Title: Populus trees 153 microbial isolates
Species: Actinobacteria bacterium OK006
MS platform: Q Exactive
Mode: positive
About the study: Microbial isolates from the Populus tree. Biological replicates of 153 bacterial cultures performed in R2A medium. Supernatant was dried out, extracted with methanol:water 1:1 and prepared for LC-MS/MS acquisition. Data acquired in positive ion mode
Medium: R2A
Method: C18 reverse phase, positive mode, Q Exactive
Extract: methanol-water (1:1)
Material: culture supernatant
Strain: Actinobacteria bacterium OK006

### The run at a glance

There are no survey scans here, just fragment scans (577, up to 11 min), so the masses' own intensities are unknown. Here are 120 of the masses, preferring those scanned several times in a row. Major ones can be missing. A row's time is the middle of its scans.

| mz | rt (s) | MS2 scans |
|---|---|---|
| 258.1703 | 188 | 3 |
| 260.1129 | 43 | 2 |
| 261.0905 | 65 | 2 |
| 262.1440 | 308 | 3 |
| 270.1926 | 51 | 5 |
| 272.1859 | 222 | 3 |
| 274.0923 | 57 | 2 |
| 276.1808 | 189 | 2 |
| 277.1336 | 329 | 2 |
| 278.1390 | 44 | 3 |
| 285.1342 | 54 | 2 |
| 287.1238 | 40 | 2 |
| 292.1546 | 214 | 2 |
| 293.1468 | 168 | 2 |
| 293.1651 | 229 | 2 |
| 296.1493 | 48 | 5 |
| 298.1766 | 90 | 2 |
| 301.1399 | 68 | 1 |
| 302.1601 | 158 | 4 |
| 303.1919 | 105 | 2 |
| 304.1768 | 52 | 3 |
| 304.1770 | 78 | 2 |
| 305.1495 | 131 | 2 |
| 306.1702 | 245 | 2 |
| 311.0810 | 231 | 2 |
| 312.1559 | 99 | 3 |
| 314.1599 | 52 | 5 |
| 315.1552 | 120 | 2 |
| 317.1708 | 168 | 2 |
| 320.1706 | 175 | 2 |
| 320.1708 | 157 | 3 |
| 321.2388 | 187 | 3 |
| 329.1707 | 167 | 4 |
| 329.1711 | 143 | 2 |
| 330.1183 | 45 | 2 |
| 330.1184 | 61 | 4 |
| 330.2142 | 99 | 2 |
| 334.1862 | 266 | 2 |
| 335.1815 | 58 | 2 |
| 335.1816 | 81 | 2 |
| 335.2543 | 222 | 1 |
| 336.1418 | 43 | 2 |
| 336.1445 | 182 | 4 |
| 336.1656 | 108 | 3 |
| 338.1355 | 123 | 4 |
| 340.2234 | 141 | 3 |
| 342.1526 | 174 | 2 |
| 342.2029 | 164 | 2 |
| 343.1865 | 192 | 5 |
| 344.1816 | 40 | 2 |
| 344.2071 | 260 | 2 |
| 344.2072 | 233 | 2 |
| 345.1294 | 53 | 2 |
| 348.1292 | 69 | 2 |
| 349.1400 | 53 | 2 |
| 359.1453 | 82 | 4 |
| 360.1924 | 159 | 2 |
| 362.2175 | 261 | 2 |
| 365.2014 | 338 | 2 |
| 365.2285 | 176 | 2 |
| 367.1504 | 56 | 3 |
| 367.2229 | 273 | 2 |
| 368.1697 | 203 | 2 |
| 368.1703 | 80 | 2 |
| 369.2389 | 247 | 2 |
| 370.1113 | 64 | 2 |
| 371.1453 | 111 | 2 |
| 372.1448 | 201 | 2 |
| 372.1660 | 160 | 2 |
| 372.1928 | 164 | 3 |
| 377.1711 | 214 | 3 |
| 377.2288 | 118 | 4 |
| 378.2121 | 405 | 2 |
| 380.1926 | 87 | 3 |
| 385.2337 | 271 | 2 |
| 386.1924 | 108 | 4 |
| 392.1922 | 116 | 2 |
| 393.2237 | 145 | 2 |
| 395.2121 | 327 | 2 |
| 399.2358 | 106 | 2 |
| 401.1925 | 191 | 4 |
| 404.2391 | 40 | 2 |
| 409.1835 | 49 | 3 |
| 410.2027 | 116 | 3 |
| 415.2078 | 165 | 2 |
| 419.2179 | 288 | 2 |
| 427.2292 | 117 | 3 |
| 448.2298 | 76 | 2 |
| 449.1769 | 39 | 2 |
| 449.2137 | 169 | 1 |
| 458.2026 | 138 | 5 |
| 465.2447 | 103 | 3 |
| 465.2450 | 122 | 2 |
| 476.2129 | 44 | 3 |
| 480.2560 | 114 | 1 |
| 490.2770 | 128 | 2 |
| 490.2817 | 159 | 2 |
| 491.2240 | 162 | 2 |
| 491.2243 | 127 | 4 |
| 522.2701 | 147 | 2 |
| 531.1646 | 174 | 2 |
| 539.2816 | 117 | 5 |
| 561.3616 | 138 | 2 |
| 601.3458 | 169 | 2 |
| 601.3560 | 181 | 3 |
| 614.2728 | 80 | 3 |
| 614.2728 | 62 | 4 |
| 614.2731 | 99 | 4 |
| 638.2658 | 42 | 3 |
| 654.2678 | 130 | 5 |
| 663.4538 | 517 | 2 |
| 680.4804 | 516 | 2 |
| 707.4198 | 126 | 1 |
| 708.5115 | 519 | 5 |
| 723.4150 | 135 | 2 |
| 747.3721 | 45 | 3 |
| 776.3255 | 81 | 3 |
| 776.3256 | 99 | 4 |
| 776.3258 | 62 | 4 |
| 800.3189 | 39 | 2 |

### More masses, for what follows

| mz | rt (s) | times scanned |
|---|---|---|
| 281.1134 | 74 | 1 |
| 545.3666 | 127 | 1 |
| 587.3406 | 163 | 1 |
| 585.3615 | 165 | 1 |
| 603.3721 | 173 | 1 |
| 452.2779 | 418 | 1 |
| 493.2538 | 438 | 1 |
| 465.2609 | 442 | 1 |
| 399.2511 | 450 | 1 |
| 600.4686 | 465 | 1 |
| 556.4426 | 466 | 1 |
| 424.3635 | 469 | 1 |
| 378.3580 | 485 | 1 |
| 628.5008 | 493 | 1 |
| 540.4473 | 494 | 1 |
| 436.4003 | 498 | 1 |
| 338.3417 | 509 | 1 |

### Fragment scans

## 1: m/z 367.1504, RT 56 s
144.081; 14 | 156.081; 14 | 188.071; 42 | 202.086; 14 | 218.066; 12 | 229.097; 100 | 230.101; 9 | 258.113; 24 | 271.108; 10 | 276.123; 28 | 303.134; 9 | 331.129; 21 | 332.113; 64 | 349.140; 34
[M+H]+ of C17H22N2O7; probably 1-beta-D-Glucopyranosyl-L-tryptophan, NC(Cc1cn(C2OC(CO)C(O)C(O)C2O)c2ccccc12)C(=O)O or a near isomer.
Fragment ions:
  144.081 C10H10N+
  156.081 C11H10N+
  188.071 C11H10NO2+ (C6H13NO5 lost)
  202.086 C12H12NO2+ (C5H11NO5 lost)
  218.066 C8H12NO6+ (C9H11NO lost)
  229.097 C13H13N2O2+ (C4H10O5 lost)
  258.113 C15H16NO3+ (C2H7NO4 lost)
  271.108 C15H15N2O3+
  276.123 C15H18NO4+ (C2H5NO3 lost)
  303.134 C16H19N2O4+ (CH2O2 + H2O lost)
  331.129 C17H19N2O5+ (2 H2O lost)
  332.113 C17H18NO6+ (H2O + NH3 lost)
  349.140 C17H21N2O6+ (H2O lost)

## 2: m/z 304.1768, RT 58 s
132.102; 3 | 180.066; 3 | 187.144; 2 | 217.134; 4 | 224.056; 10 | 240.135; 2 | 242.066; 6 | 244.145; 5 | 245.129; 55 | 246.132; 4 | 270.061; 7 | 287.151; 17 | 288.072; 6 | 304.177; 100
[M+H]+ of C15H21N5O2; probably N=C(N)NCCCC1NC(=O)C(Cc2ccccc2)NC1=O or a near isomer. Likely class: Carboxylic acids and derivatives. This scan alone may not settle the call.
Fragment ions:
  132.102 C6H14NO2+ (C9H8N4 lost)
  187.144 C9H19N2O2+ (C6H3N3 lost)
  217.134 C13H17N2O+ (C2H5N3O lost)
  244.145 C14H18N3O+ (CH4N2O lost)
  245.129 C14H17N2O2+ (CH5N3 lost)
  287.151 C15H19N4O2+ (NH3 lost)
  304.177 C15H22N5O2+ precursor

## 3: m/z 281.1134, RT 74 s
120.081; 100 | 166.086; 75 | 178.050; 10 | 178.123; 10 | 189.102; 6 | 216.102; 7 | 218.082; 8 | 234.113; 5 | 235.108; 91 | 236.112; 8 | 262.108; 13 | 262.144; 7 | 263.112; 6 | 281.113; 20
[M+H]+ of C13H16N2O5; probably Asp-Phe, NC(CC(=O)O)C(=O)NC(Cc1ccccc1)C(=O)O or a near isomer.
Fragment ions:
  120.081 C8H10N+ (C5H7NO5 lost)
  166.086 C9H12NO2+ (C4H5NO3 lost)
  178.050 C9H8NO3+ (C4H9NO2 lost)
  178.123 C11H16NO+ (C2HNO4 lost)
  189.102 C11H13N2O+ (C2H4O4 lost)
  218.082 C12H12NO3+ (CH5NO2 lost)
  235.108 C12H15N2O3+ (CH2O2 lost)
  281.113 C13H17N2O5+ precursor

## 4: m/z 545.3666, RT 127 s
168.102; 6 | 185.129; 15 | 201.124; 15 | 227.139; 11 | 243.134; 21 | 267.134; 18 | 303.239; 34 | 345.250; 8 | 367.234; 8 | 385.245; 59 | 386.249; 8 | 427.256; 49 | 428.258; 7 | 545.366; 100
Tentatively CC(=O)N(O)CCCCCNC(=O)CCC(=O)NCCCCCNC(=O)CCC(=O)N(O)CCCCCN or a related isomer (C25H48N6O7, [M+H]+). Likely class: Fatty Acyls.
Candidates for C25H48N6O7 [M+H]+, with the chance of each:
  0.28 CC(=O)N(O)CCCCCNC(=O)CCC(=O)NCCCCCNC(=O)CCC(=O)N(O)CCCCCN
  0.12 CC(=O)N(O)CCCCCNC(=O)CCC(=O)N(O)CCCCCNC(=O)CCC(=O)NCCCCCN
  0.60 other
Fragment ions:
  168.102 C9H14NO2+
  185.129 C9H17N2O2+
  201.124 C9H17N2O3+
  227.139 C11H19N2O3+
  243.134 C11H19N2O4+
  267.134 C13H19N2O4+
  303.239 C14H31N4O3+
  345.250 C16H33N4O4+
  367.234 C18H31N4O4+ (C7H18N2O3 lost)
  385.245 C18H33N4O5+ (C7H16N2O2 lost)
  427.256 C20H35N4O6+ (C5H14N2O lost)
  545.366 C25H49N6O7+ precursor

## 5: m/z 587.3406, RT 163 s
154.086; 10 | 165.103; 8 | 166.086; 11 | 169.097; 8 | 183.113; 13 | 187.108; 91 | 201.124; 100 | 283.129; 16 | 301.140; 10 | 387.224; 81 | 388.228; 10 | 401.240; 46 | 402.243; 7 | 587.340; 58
Neutral formula C26H46N6O9 ([M+H]+); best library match desmethylenylnocardamine, SMILES O=C1CCC(=O)N(O)CCCCCNC(=O)CCC(=O)N(O)CCCCNC(=O)CCC(=O)N(O)CCCCCN1. Belongs to Phenylpropanoids and polyketides / Macrolactams.
Fragment ions:
  154.086 C8H12NO2+
  165.103 C9H13N2O+
  166.086 C9H12NO2+
  169.097 C8H13N2O2+
  183.113 C9H15N2O2+
  187.108 C8H15N2O3+
  201.124 C9H17N2O3+
  283.129 C13H19N2O5+
  301.140 C13H21N2O6+
  387.224 C17H31N4O6+
  401.240 C18H33N4O6+ (C8H14N2O3 lost)
  587.340 C26H47N6O9+ precursor

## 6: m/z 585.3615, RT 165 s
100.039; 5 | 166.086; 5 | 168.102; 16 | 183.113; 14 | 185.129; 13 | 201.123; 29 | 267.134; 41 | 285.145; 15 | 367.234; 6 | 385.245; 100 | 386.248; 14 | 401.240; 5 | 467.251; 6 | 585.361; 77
Neutral formula C27H48N6O8 ([M+H]+); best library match dehydroxynocardamine, SMILES O=C1CCC(=O)NCCCCCN(O)C(=O)CCC(=O)NCCCCCN(O)C(=O)CCC(=O)NCCCCCN1. Belongs to Phenylpropanoids and polyketides > Macrolactams.
Fragment ions:
  100.039 C4H6NO2+
  166.086 C9H12NO2+
  168.102 C9H14NO2+
  183.113 C9H15N2O2+
  185.129 C9H17N2O2+
  201.123 C9H17N2O3+
  267.134 C13H19N2O4+
  285.145 C13H21N2O5+
  367.234 C18H31N4O4+
  385.245 C18H33N4O5+
  401.240 C18H33N4O6+ (C9H16N2O2 lost)
  467.251 C22H35N4O7+ (C5H14N2O lost)
  585.361 C27H49N6O8+ precursor

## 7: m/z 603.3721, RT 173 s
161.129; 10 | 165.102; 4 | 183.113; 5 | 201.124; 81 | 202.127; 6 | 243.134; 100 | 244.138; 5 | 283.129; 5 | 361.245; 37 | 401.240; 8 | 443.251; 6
[M+H]+ of C27H50N6O9; probably CC(=O)NCCCCCN(O)C(=O)CCC(=O)NCCCCCN(O)C(=O)CCC(=O)NCCCCCN(O)C(C)=O or a near isomer. Likely class: Fatty Acyls.
Candidates for C27H50N6O9 [M+H]+, with the chance of each:
  0.19 CC(=O)NCCCCCN(O)C(=O)CCC(=O)NCCCCCN(O)C(=O)CCC(=O)NCCCCCN(O)C(C)=O
  0.81 other
Fragment ions:
  161.129 C7H17N2O2+
  165.102 C9H13N2O+
  183.113 C9H15N2O2+
  201.124 C9H17N2O3+
  243.134 C11H19N2O4+
  283.129 C13H19N2O5+
  361.245 C16H33N4O5+
  401.240 C18H33N4O6+
  443.251 C20H35N4O7+ (C7H16N2O2 lost)

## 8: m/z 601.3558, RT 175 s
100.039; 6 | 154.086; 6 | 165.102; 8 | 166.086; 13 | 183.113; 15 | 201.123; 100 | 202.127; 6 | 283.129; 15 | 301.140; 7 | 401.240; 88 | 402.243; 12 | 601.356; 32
Putatively deferrioxamine E (C27H48N6O9, [M+H]+): O=C1CCC(=O)N(O)CCCCCNC(=O)CCC(=O)N(O)CCCCCNC(=O)CCC(=O)N(O)CCCCCN1. Class: Phenylpropanoids and polyketides / Macrolactams.
Fragment ions:
  100.039 C4H6NO2+
  154.086 C8H12NO2+
  165.102 C9H13N2O+
  166.086 C9H12NO2+
  183.113 C9H15N2O2+
  201.123 C9H17N2O3+
  283.129 C13H19N2O5+
  301.140 C13H21N2O6+
  401.240 C18H33N4O6+
  601.356 C27H49N6O9+ precursor

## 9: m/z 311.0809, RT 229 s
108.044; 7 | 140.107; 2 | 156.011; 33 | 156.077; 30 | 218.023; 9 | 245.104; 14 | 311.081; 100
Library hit: Sulfadimethoxine; C12H14N4O4S; [M+H]+; COc1cc(NS(=O)(=O)c2ccc(N)cc2)nc(OC)n1. Belongs to Benzene and substituted derivatives.
Fragment ions:
  108.044 C6H6NO+
  156.011 C6H6NO2S+ (C6H9N3O2 lost)
  156.077 C6H10N3O2+ (C6H5NO2S lost)
  218.023 C6H8N3O4S+ (C6H7N lost)
  245.104 C12H13N4O2+ (H2O2S lost)
  311.081 C12H15N4O4S+ precursor

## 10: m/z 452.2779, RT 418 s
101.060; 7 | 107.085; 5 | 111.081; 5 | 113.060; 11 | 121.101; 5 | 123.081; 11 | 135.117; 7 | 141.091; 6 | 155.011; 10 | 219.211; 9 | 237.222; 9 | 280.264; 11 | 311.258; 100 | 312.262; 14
LPE 16:1, C21H42NO7P, [M+H]+; lysophosphatidylethanolamine by its class-specific fragments. The chain is known only by its carbons and double bonds.
Fragment ions:
  101.060 C5H9O2+
  107.085 C8H11+
  111.081 C7H11O+
  113.060 C6H9O2+
  121.101 C9H13+
  123.081 C8H11O+
  135.117 C10H15+
  141.091 C8H13O2+
  155.011 C3H8O5P+
  219.211 C16H27+
  237.222 C16H29O+
  280.264 C18H34NO+ (C3H9O6P lost)
  311.258 C19H35O3+ (C2H8NO4P lost)

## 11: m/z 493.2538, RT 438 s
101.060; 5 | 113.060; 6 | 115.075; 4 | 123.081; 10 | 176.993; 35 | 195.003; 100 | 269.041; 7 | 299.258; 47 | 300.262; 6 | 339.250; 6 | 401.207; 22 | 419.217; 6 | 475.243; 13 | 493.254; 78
Lipid LPG 15:0 (C21H43O9P, [M+Na]+); chains and positions are not fixed.
Fragment ions:
  101.060 C5H9O2+
  113.060 C6H9O2+
  115.075 C6H11O2+
  123.081 C8H11O+
  176.993 C3H7NaO5P+
  195.003 C3H9NaO6P+
  269.041 C6H15NaO8P+
  299.258 C18H35O3+ (C3H8NaO6P lost)
  339.250 C18H36NaO4+ (C3H7O5P lost)
  401.207 C18H35NaO6P+ (C3H8O3 lost)
  419.217 C18H37NaO7P+ (C3H6O2 lost)
  475.243 C21H41NaO8P+ (H2O lost)
  493.254 C21H43NaO9P+ precursor

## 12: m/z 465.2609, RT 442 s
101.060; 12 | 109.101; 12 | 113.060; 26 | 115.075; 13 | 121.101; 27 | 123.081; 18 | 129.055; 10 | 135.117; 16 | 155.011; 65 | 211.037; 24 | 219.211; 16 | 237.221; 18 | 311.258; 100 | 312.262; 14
Tentatively the lipid LPG 16:1 (C22H43O9P, [M+H-H2O]+).
Fragment ions:
  101.060 C5H9O2+
  109.101 C8H13+
  113.060 C6H9O2+
  115.075 C6H11O2+
  121.101 C9H13+
  123.081 C8H11O+
  129.055 C6H9O3+
  135.117 C10H15+
  155.011 C3H8O5P+
  211.037 C6H12O6P+
  219.211 C16H27+
  237.221 C16H29O+
  311.258 C19H35O3+ (C3H7O5P lost)

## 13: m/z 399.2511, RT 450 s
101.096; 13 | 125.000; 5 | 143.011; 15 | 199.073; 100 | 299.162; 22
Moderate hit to Tri(butoxyethyl)phosphate, CCCCOCCOP(=O)(OCCOCCCC)OCCOCCCC; C18H39O7P as [M+H]+. The formula is firmer than the structure. Class: Organic phosphoric acids and derivatives.
Fragment ions:
  125.000 C2H6O4P+
  143.011 C2H8O5P+
  199.073 C6H16O5P+
  299.162 C12H28O6P+ (C6H12O lost)

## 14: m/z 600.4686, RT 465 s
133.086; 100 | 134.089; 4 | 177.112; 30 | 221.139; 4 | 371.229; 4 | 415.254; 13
[M+NH4]+ of C30H62O10; probably Polidocanol, CCCCCCCCCCCCOCCOCCOCCOCCOCCOCCOCCOCCOCCO or a near isomer. Likely class: Organooxygen compounds.
Fragment ions:
  133.086 C6H13O3+
  177.112 C8H17O4+
  221.139 C10H21O5+
  371.229 C16H35O9+
  415.254 C18H39O10+ (C12H27N lost)

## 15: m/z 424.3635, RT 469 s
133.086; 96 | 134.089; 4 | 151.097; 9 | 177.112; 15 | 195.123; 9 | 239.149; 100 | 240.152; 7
[M+NH4]+ of C22H46O6; probably Laureth-5, CCCCCCCCCCCCOCCOCCOCCOCCOCCO or a near isomer. Likely class: Organooxygen compounds.
Candidates for C22H46O6 [M+NH4]+, with the chance of each:
  0.44 Laureth-5, CCCCCCCCCCCCOCCOCCOCCOCCOCCO
  0.17 CCCCCCCCCCC(C)OCCOCCOCCOCCOCCO
  0.04 CCCCCCCCCC(CC)OCCOCCOCCOCCOCCO
  0.03 CCCCCCCC(CCCC)OCCOCCOCCOCCOCCO
  0.32 other
Fragment ions:
  151.097 C6H15O4+
  195.123 C8H19O5+
  239.149 C10H23O6+ (C12H27N lost)

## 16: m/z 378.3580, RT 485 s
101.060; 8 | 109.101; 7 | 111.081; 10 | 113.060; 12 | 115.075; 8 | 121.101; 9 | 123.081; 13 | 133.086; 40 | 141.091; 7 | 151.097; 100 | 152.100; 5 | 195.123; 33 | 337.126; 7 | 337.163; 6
Tentatively 2-[2-(2-pentadecoxyethoxy)ethoxy]ethanol, CCCCCCCCCCCCCCCOCCOCCOCCO or a related isomer (C21H44O4, [M+NH4]+).
Fragment ions:
  101.060 C5H9O2+
  109.101 C8H13+
  111.081 C7H11O+
  113.060 C6H9O2+
  115.075 C6H11O2+
  121.101 C9H13+
  123.081 C8H11O+
  141.091 C8H13O2+
  151.097 C6H15O4+

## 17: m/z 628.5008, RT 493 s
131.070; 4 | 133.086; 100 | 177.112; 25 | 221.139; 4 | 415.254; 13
Tentatively CCCCCCCCCCCCCCOCCOCCOCCOCCOCCOCCOCCOCCOCCO or a related isomer (C32H66O10, [M+NH4]+). Likely class: Organooxygen compounds.
Fragment ions:
  131.070 C6H11O3+
  133.086 C6H13O3+
  177.112 C8H17O4+
  221.139 C10H21O5+
  415.254 C18H39O10+

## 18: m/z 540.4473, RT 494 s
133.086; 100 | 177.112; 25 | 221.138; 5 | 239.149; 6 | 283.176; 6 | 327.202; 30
Tentatively CCCCCCCCCCCCCCOCCOCCOCCOCCOCCOCCOCCO or a related isomer (C28H58O8, [M+NH4]+). Likely class: Organooxygen compounds.
Fragment ions:
  239.149 C10H23O6+
  283.176 C12H27O7+
  327.202 C14H31O8+

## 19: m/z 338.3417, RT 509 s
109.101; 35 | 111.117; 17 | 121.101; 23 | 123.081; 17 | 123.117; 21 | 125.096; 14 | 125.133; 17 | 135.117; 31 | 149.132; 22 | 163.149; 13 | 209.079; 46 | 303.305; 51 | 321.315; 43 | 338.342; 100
Tentatively the lipid FA 22:1 amide (C22H43NO, [M+H]+).
Fragment ions:
  109.101 C8H13+
  111.117 C8H15+
  121.101 C9H13+
  123.081 C8H11O+
  123.117 C9H15+
  125.096 C8H13O+
  125.133 C9H17+
  135.117 C10H15+
  149.132 C11H17+
  163.149 C12H19+
  303.305 C22H39+ (H2O + NH3 lost)
  321.315 C22H41O+ (NH3 lost)
  338.342 C22H44NO+ precursor

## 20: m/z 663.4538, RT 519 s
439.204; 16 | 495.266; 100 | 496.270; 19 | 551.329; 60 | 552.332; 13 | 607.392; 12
[M+H]+ of C42H63O4P, probably Tris(2,4-di-tert-butylphenyl)phosphate, CC(C)(C)c1ccc(OP(=O)(Oc2ccc(C(C)(C)C)cc2C(C)(C)C)Oc2ccc(C(C)(C)C)cc2C(C)(C)C)c(C(C)(C)C)c1. Likely class: Organic phosphoric acids and derivatives.
Candidates for C42H63O4P [M+H]+, with the chance of each:
  0.84 Tris(2,4-di-tert-butylphenyl)phosphate, CC(C)(C)c1ccc(OP(=O)(Oc2ccc(C(C)(C)C)cc2C(C)(C)C)Oc2ccc(C(C)(C)C)cc2C(C)(C)C)c(C(C)(C)C)c1
  0.16 other
Fragment ions:
  439.204 C26H32O4P+
  495.266 C30H40O4P+ (C12H24 lost)
  551.329 C34H48O4P+ (C8H16 lost)
  607.392 C38H56O4P+ (C4H8 lost)

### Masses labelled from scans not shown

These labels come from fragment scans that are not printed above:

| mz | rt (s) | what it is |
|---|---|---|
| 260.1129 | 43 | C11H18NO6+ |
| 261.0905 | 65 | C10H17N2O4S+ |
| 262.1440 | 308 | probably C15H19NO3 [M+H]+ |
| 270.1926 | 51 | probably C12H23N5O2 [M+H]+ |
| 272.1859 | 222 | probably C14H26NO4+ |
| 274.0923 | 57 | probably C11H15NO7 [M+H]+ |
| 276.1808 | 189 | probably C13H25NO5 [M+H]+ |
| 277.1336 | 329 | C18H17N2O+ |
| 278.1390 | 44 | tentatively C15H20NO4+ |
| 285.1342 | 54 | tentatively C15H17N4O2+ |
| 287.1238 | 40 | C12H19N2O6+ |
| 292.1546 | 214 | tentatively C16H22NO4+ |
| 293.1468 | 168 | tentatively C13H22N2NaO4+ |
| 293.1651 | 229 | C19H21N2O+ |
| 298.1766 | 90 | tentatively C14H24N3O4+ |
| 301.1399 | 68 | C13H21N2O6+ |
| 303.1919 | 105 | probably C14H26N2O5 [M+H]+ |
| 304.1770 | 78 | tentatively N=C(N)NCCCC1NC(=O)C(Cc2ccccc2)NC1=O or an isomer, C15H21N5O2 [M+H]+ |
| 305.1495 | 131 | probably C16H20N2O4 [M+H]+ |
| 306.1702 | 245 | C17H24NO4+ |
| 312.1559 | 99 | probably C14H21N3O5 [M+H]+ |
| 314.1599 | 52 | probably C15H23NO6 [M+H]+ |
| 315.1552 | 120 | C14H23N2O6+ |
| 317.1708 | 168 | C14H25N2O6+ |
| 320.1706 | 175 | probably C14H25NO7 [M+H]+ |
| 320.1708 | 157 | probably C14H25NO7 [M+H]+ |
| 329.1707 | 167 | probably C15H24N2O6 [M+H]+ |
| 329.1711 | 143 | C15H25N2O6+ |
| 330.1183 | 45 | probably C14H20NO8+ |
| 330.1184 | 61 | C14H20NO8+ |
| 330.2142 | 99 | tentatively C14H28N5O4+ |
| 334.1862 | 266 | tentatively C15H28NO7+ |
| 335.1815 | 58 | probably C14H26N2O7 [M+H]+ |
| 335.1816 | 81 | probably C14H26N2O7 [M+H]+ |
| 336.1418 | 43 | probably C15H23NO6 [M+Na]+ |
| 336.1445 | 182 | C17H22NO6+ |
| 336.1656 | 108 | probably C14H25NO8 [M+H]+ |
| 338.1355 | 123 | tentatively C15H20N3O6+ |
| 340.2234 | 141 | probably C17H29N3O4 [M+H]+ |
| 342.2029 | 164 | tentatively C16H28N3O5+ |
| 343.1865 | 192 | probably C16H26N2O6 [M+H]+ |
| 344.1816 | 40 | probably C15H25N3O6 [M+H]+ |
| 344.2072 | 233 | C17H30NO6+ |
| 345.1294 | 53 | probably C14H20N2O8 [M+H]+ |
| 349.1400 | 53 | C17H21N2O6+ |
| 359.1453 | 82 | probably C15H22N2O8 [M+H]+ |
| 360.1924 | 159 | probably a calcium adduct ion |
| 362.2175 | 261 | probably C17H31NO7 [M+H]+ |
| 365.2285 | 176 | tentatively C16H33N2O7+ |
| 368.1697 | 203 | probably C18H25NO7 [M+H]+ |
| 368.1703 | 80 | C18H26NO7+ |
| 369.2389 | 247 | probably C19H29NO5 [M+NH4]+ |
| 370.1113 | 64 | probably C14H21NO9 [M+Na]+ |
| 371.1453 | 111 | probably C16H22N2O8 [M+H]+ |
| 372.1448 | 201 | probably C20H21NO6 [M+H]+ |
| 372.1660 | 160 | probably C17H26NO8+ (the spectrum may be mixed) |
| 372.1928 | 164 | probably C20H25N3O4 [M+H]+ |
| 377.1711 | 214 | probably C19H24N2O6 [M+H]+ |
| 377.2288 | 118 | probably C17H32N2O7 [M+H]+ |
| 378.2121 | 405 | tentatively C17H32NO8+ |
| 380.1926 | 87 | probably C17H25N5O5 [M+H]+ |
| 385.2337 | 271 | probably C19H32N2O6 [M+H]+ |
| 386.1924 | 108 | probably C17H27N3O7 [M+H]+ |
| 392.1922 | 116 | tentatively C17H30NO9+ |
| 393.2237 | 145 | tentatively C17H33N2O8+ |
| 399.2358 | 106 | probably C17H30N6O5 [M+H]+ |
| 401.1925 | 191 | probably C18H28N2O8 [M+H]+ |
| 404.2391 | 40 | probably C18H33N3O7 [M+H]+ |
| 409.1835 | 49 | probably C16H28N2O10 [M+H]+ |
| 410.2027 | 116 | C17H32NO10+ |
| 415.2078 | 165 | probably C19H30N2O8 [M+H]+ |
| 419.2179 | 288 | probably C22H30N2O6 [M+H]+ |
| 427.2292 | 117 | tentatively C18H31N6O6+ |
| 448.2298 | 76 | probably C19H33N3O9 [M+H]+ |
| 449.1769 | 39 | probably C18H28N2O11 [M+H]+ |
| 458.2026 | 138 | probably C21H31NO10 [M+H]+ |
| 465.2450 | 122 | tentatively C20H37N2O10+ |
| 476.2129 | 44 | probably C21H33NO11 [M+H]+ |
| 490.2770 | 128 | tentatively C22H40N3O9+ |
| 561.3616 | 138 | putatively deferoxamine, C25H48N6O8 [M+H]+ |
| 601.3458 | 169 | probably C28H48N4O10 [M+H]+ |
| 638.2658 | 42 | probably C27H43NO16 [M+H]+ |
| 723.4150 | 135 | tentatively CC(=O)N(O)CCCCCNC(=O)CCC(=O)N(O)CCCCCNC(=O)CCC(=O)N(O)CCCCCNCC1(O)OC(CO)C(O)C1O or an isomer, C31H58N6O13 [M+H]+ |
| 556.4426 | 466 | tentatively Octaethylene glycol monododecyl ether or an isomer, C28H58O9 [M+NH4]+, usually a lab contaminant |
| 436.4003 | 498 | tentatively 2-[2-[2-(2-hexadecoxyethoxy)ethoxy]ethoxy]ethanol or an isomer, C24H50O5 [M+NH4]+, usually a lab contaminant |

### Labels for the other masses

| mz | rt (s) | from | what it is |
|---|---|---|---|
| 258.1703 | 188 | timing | probably [M+H-H2O]+ of the molecule that gives 276.1808 (C13H25NO5) |
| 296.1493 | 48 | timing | probably [M+H-H2O]+ of the molecule that gives 314.1599 (C15H23NO6) |
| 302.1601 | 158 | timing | probably [M+H-H2O]+ of the molecule that gives 320.1708 (C14H25NO7) |
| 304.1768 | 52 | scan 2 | likely N=C(N)NCCCC1NC(=O)C(Cc2ccccc2)NC1=O or an isomer, C15H21N5O2 [M+H]+ |
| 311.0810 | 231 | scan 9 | putatively Sulfadimethoxine, C12H14N4O4S [M+H]+, often an added standard |
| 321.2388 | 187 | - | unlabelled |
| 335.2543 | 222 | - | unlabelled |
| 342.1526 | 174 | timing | probably [M+Na]+ of the molecule that gives 320.1706 (C14H25NO7) |
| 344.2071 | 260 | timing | probably [M+H-H2O]+ of the molecule that gives 362.2175 (C17H31NO7) |
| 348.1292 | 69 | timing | probably [M+H]+ of the molecule that gives 370.1113 (C14H21NO9) |
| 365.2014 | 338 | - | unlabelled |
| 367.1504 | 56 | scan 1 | likely 1-beta-D-Glucopyranosyl-L-tryptophan or an isomer, C17H22N2O7 [M+H]+ |
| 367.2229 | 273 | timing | probably [M+H-H2O]+ of the molecule that gives 385.2337 (C19H32N2O6) |
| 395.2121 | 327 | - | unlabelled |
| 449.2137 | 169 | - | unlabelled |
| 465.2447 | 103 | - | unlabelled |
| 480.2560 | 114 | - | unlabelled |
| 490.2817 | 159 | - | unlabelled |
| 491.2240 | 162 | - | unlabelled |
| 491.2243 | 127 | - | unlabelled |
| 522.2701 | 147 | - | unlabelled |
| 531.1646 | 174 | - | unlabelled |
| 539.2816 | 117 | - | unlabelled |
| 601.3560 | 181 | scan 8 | putatively deferrioxamine E, C27H48N6O9 [M+H]+ |
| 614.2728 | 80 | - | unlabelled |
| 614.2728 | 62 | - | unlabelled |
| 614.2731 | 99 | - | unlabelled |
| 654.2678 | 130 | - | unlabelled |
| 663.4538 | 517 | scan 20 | likely Tris(2,4-di-tert-butylphenyl)phosphate, C42H63O4P [M+H]+, usually a lab contaminant |
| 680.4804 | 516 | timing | probably [M+NH4]+ of the molecule that gives 663.4538 (likely Tris(2,4-di-tert-butylphenyl)phosphate), usually a lab contaminant |
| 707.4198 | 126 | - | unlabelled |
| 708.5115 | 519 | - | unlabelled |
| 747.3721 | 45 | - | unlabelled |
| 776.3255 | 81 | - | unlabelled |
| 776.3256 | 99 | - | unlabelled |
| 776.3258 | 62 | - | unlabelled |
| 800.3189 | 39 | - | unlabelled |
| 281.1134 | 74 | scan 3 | likely Asp-Phe or an isomer, C13H16N2O5 [M+H]+ |
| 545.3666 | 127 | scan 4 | tentatively CC(=O)N(O)CCCCCNC(=O)CCC(=O)NCCCCCNC(=O)CCC(=O)N(O)CCCCCN or an isomer, C25H48N6O7 [M+H]+ |
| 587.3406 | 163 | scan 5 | putatively desmethylenylnocardamine, C26H46N6O9 [M+H]+ |
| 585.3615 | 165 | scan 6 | putatively dehydroxynocardamine, C27H48N6O8 [M+H]+ |
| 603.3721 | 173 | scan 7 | likely CC(=O)NCCCCCN(O)C(=O)CCC(=O)NCCCCCN(O)C(=O)CCC(=O)NCCCCCN(O)C(C)=O or an isomer, C27H50N6O9 [M+H]+ |
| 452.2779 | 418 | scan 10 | LPE 16:1, C21H42NO7P [M+H]+ |
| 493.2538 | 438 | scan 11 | LPG 15:0, C21H43O9P [M+Na]+ |
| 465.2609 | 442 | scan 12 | tentatively LPG 16:1, C22H43O9P [M+H-H2O]+ |
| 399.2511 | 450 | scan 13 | tentatively Tri(butoxyethyl)phosphate or an isomer, C18H39O7P [M+H]+, usually a lab contaminant |
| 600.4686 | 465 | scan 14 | likely Polidocanol or an isomer, C30H62O10 [M+NH4]+, usually a lab contaminant |
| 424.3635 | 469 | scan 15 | likely Laureth-5 or an isomer, C22H46O6 [M+NH4]+, usually a lab contaminant |
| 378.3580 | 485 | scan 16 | tentatively 2-[2-(2-pentadecoxyethoxy)ethoxy]ethanol or an isomer, C21H44O4 [M+NH4]+, usually a lab contaminant |
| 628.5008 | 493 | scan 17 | tentatively CCCCCCCCCCCCCCOCCOCCOCCOCCOCCOCCOCCOCCOCCO or an isomer, C32H66O10 [M+NH4]+, usually a lab contaminant |
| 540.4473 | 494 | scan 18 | tentatively CCCCCCCCCCCCCCOCCOCCOCCOCCOCCOCCOCCO or an isomer, C28H58O8 [M+NH4]+, usually a lab contaminant |
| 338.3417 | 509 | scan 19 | tentatively FA 22:1 amide, C22H43NO [M+H]+, usually a lab contaminant |

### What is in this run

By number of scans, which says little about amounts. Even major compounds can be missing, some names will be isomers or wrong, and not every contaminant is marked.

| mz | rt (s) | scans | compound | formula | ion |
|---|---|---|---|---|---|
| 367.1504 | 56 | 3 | likely 1-beta-D-Glucopyranosyl-L-tryptophan or an isomer | C17H22N2O7 | [M+H]+ |
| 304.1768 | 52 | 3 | likely N=C(N)NCCCC1NC(=O)C(Cc2ccccc2)NC1=O or an isomer | C15H21N5O2 | [M+H]+ |
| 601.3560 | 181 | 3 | putatively deferrioxamine E | C27H48N6O9 | [M+H]+ |
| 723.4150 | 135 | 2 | tentatively CC(=O)N(O)CCCCCNC(=O)CCC(=O)N(O)CCCCCNC(=O)CCC(=O)N(O)CCCCCNCC1(O)OC(CO)C(O)C1O or an isomer | C31H58N6O13 | [M+H]+ |
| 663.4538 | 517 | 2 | likely Tris(2,4-di-tert-butylphenyl)phosphate, usually a lab contaminant | C42H63O4P | [M+H]+ |
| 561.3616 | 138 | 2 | putatively deferoxamine | C25H48N6O8 | [M+H]+ |
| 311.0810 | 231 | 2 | putatively Sulfadimethoxine, often an added standard | C12H14N4O4S | [M+H]+ |
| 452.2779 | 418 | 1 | LPE 16:1 | C21H42NO7P | [M+H]+ |
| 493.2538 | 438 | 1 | LPG 15:0 | C21H43O9P | [M+Na]+ |
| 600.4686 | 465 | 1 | likely Polidocanol or an isomer, usually a lab contaminant | C30H62O10 | [M+NH4]+ |
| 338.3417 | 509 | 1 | tentatively FA 22:1 amide, usually a lab contaminant | C22H43NO | [M+H]+ |
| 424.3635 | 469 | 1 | likely Laureth-5 or an isomer, usually a lab contaminant | C22H46O6 | [M+NH4]+ |
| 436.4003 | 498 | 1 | tentatively 2-[2-[2-(2-hexadecoxyethoxy)ethoxy]ethoxy]ethanol or an isomer, usually a lab contaminant | C24H50O5 | [M+NH4]+ |
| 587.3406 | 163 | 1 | putatively desmethylenylnocardamine | C26H46N6O9 | [M+H]+ |
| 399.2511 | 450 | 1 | tentatively Tri(butoxyethyl)phosphate or an isomer, usually a lab contaminant | C18H39O7P | [M+H]+ |
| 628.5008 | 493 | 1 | tentatively CCCCCCCCCCCCCCOCCOCCOCCOCCOCCOCCOCCOCCOCCO or an isomer, usually a lab contaminant | C32H66O10 | [M+NH4]+ |
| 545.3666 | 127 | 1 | tentatively CC(=O)N(O)CCCCCNC(=O)CCC(=O)NCCCCCNC(=O)CCC(=O)N(O)CCCCCN or an isomer | C25H48N6O7 | [M+H]+ |
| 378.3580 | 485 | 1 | tentatively 2-[2-(2-pentadecoxyethoxy)ethoxy]ethanol or an isomer, usually a lab contaminant | C21H44O4 | [M+NH4]+ |
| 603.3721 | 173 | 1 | likely CC(=O)NCCCCCN(O)C(=O)CCC(=O)NCCCCCN(O)C(=O)CCC(=O)NCCCCCN(O)C(C)=O or an isomer | C27H50N6O9 | [M+H]+ |
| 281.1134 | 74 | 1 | likely Asp-Phe or an isomer | C13H16N2O5 | [M+H]+ |
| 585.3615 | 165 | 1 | putatively dehydroxynocardamine | C27H48N6O8 | [M+H]+ |
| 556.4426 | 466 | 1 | tentatively Octaethylene glycol monododecyl ether or an isomer, usually a lab contaminant | C28H58O9 | [M+NH4]+ |
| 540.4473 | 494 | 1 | tentatively CCCCCCCCCCCCCCOCCOCCOCCOCCOCCOCCOCCO or an isomer, usually a lab contaminant | C28H58O8 | [M+NH4]+ |
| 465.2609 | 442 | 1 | tentatively LPG 16:1 | C22H43O9P | [M+H-H2O]+ |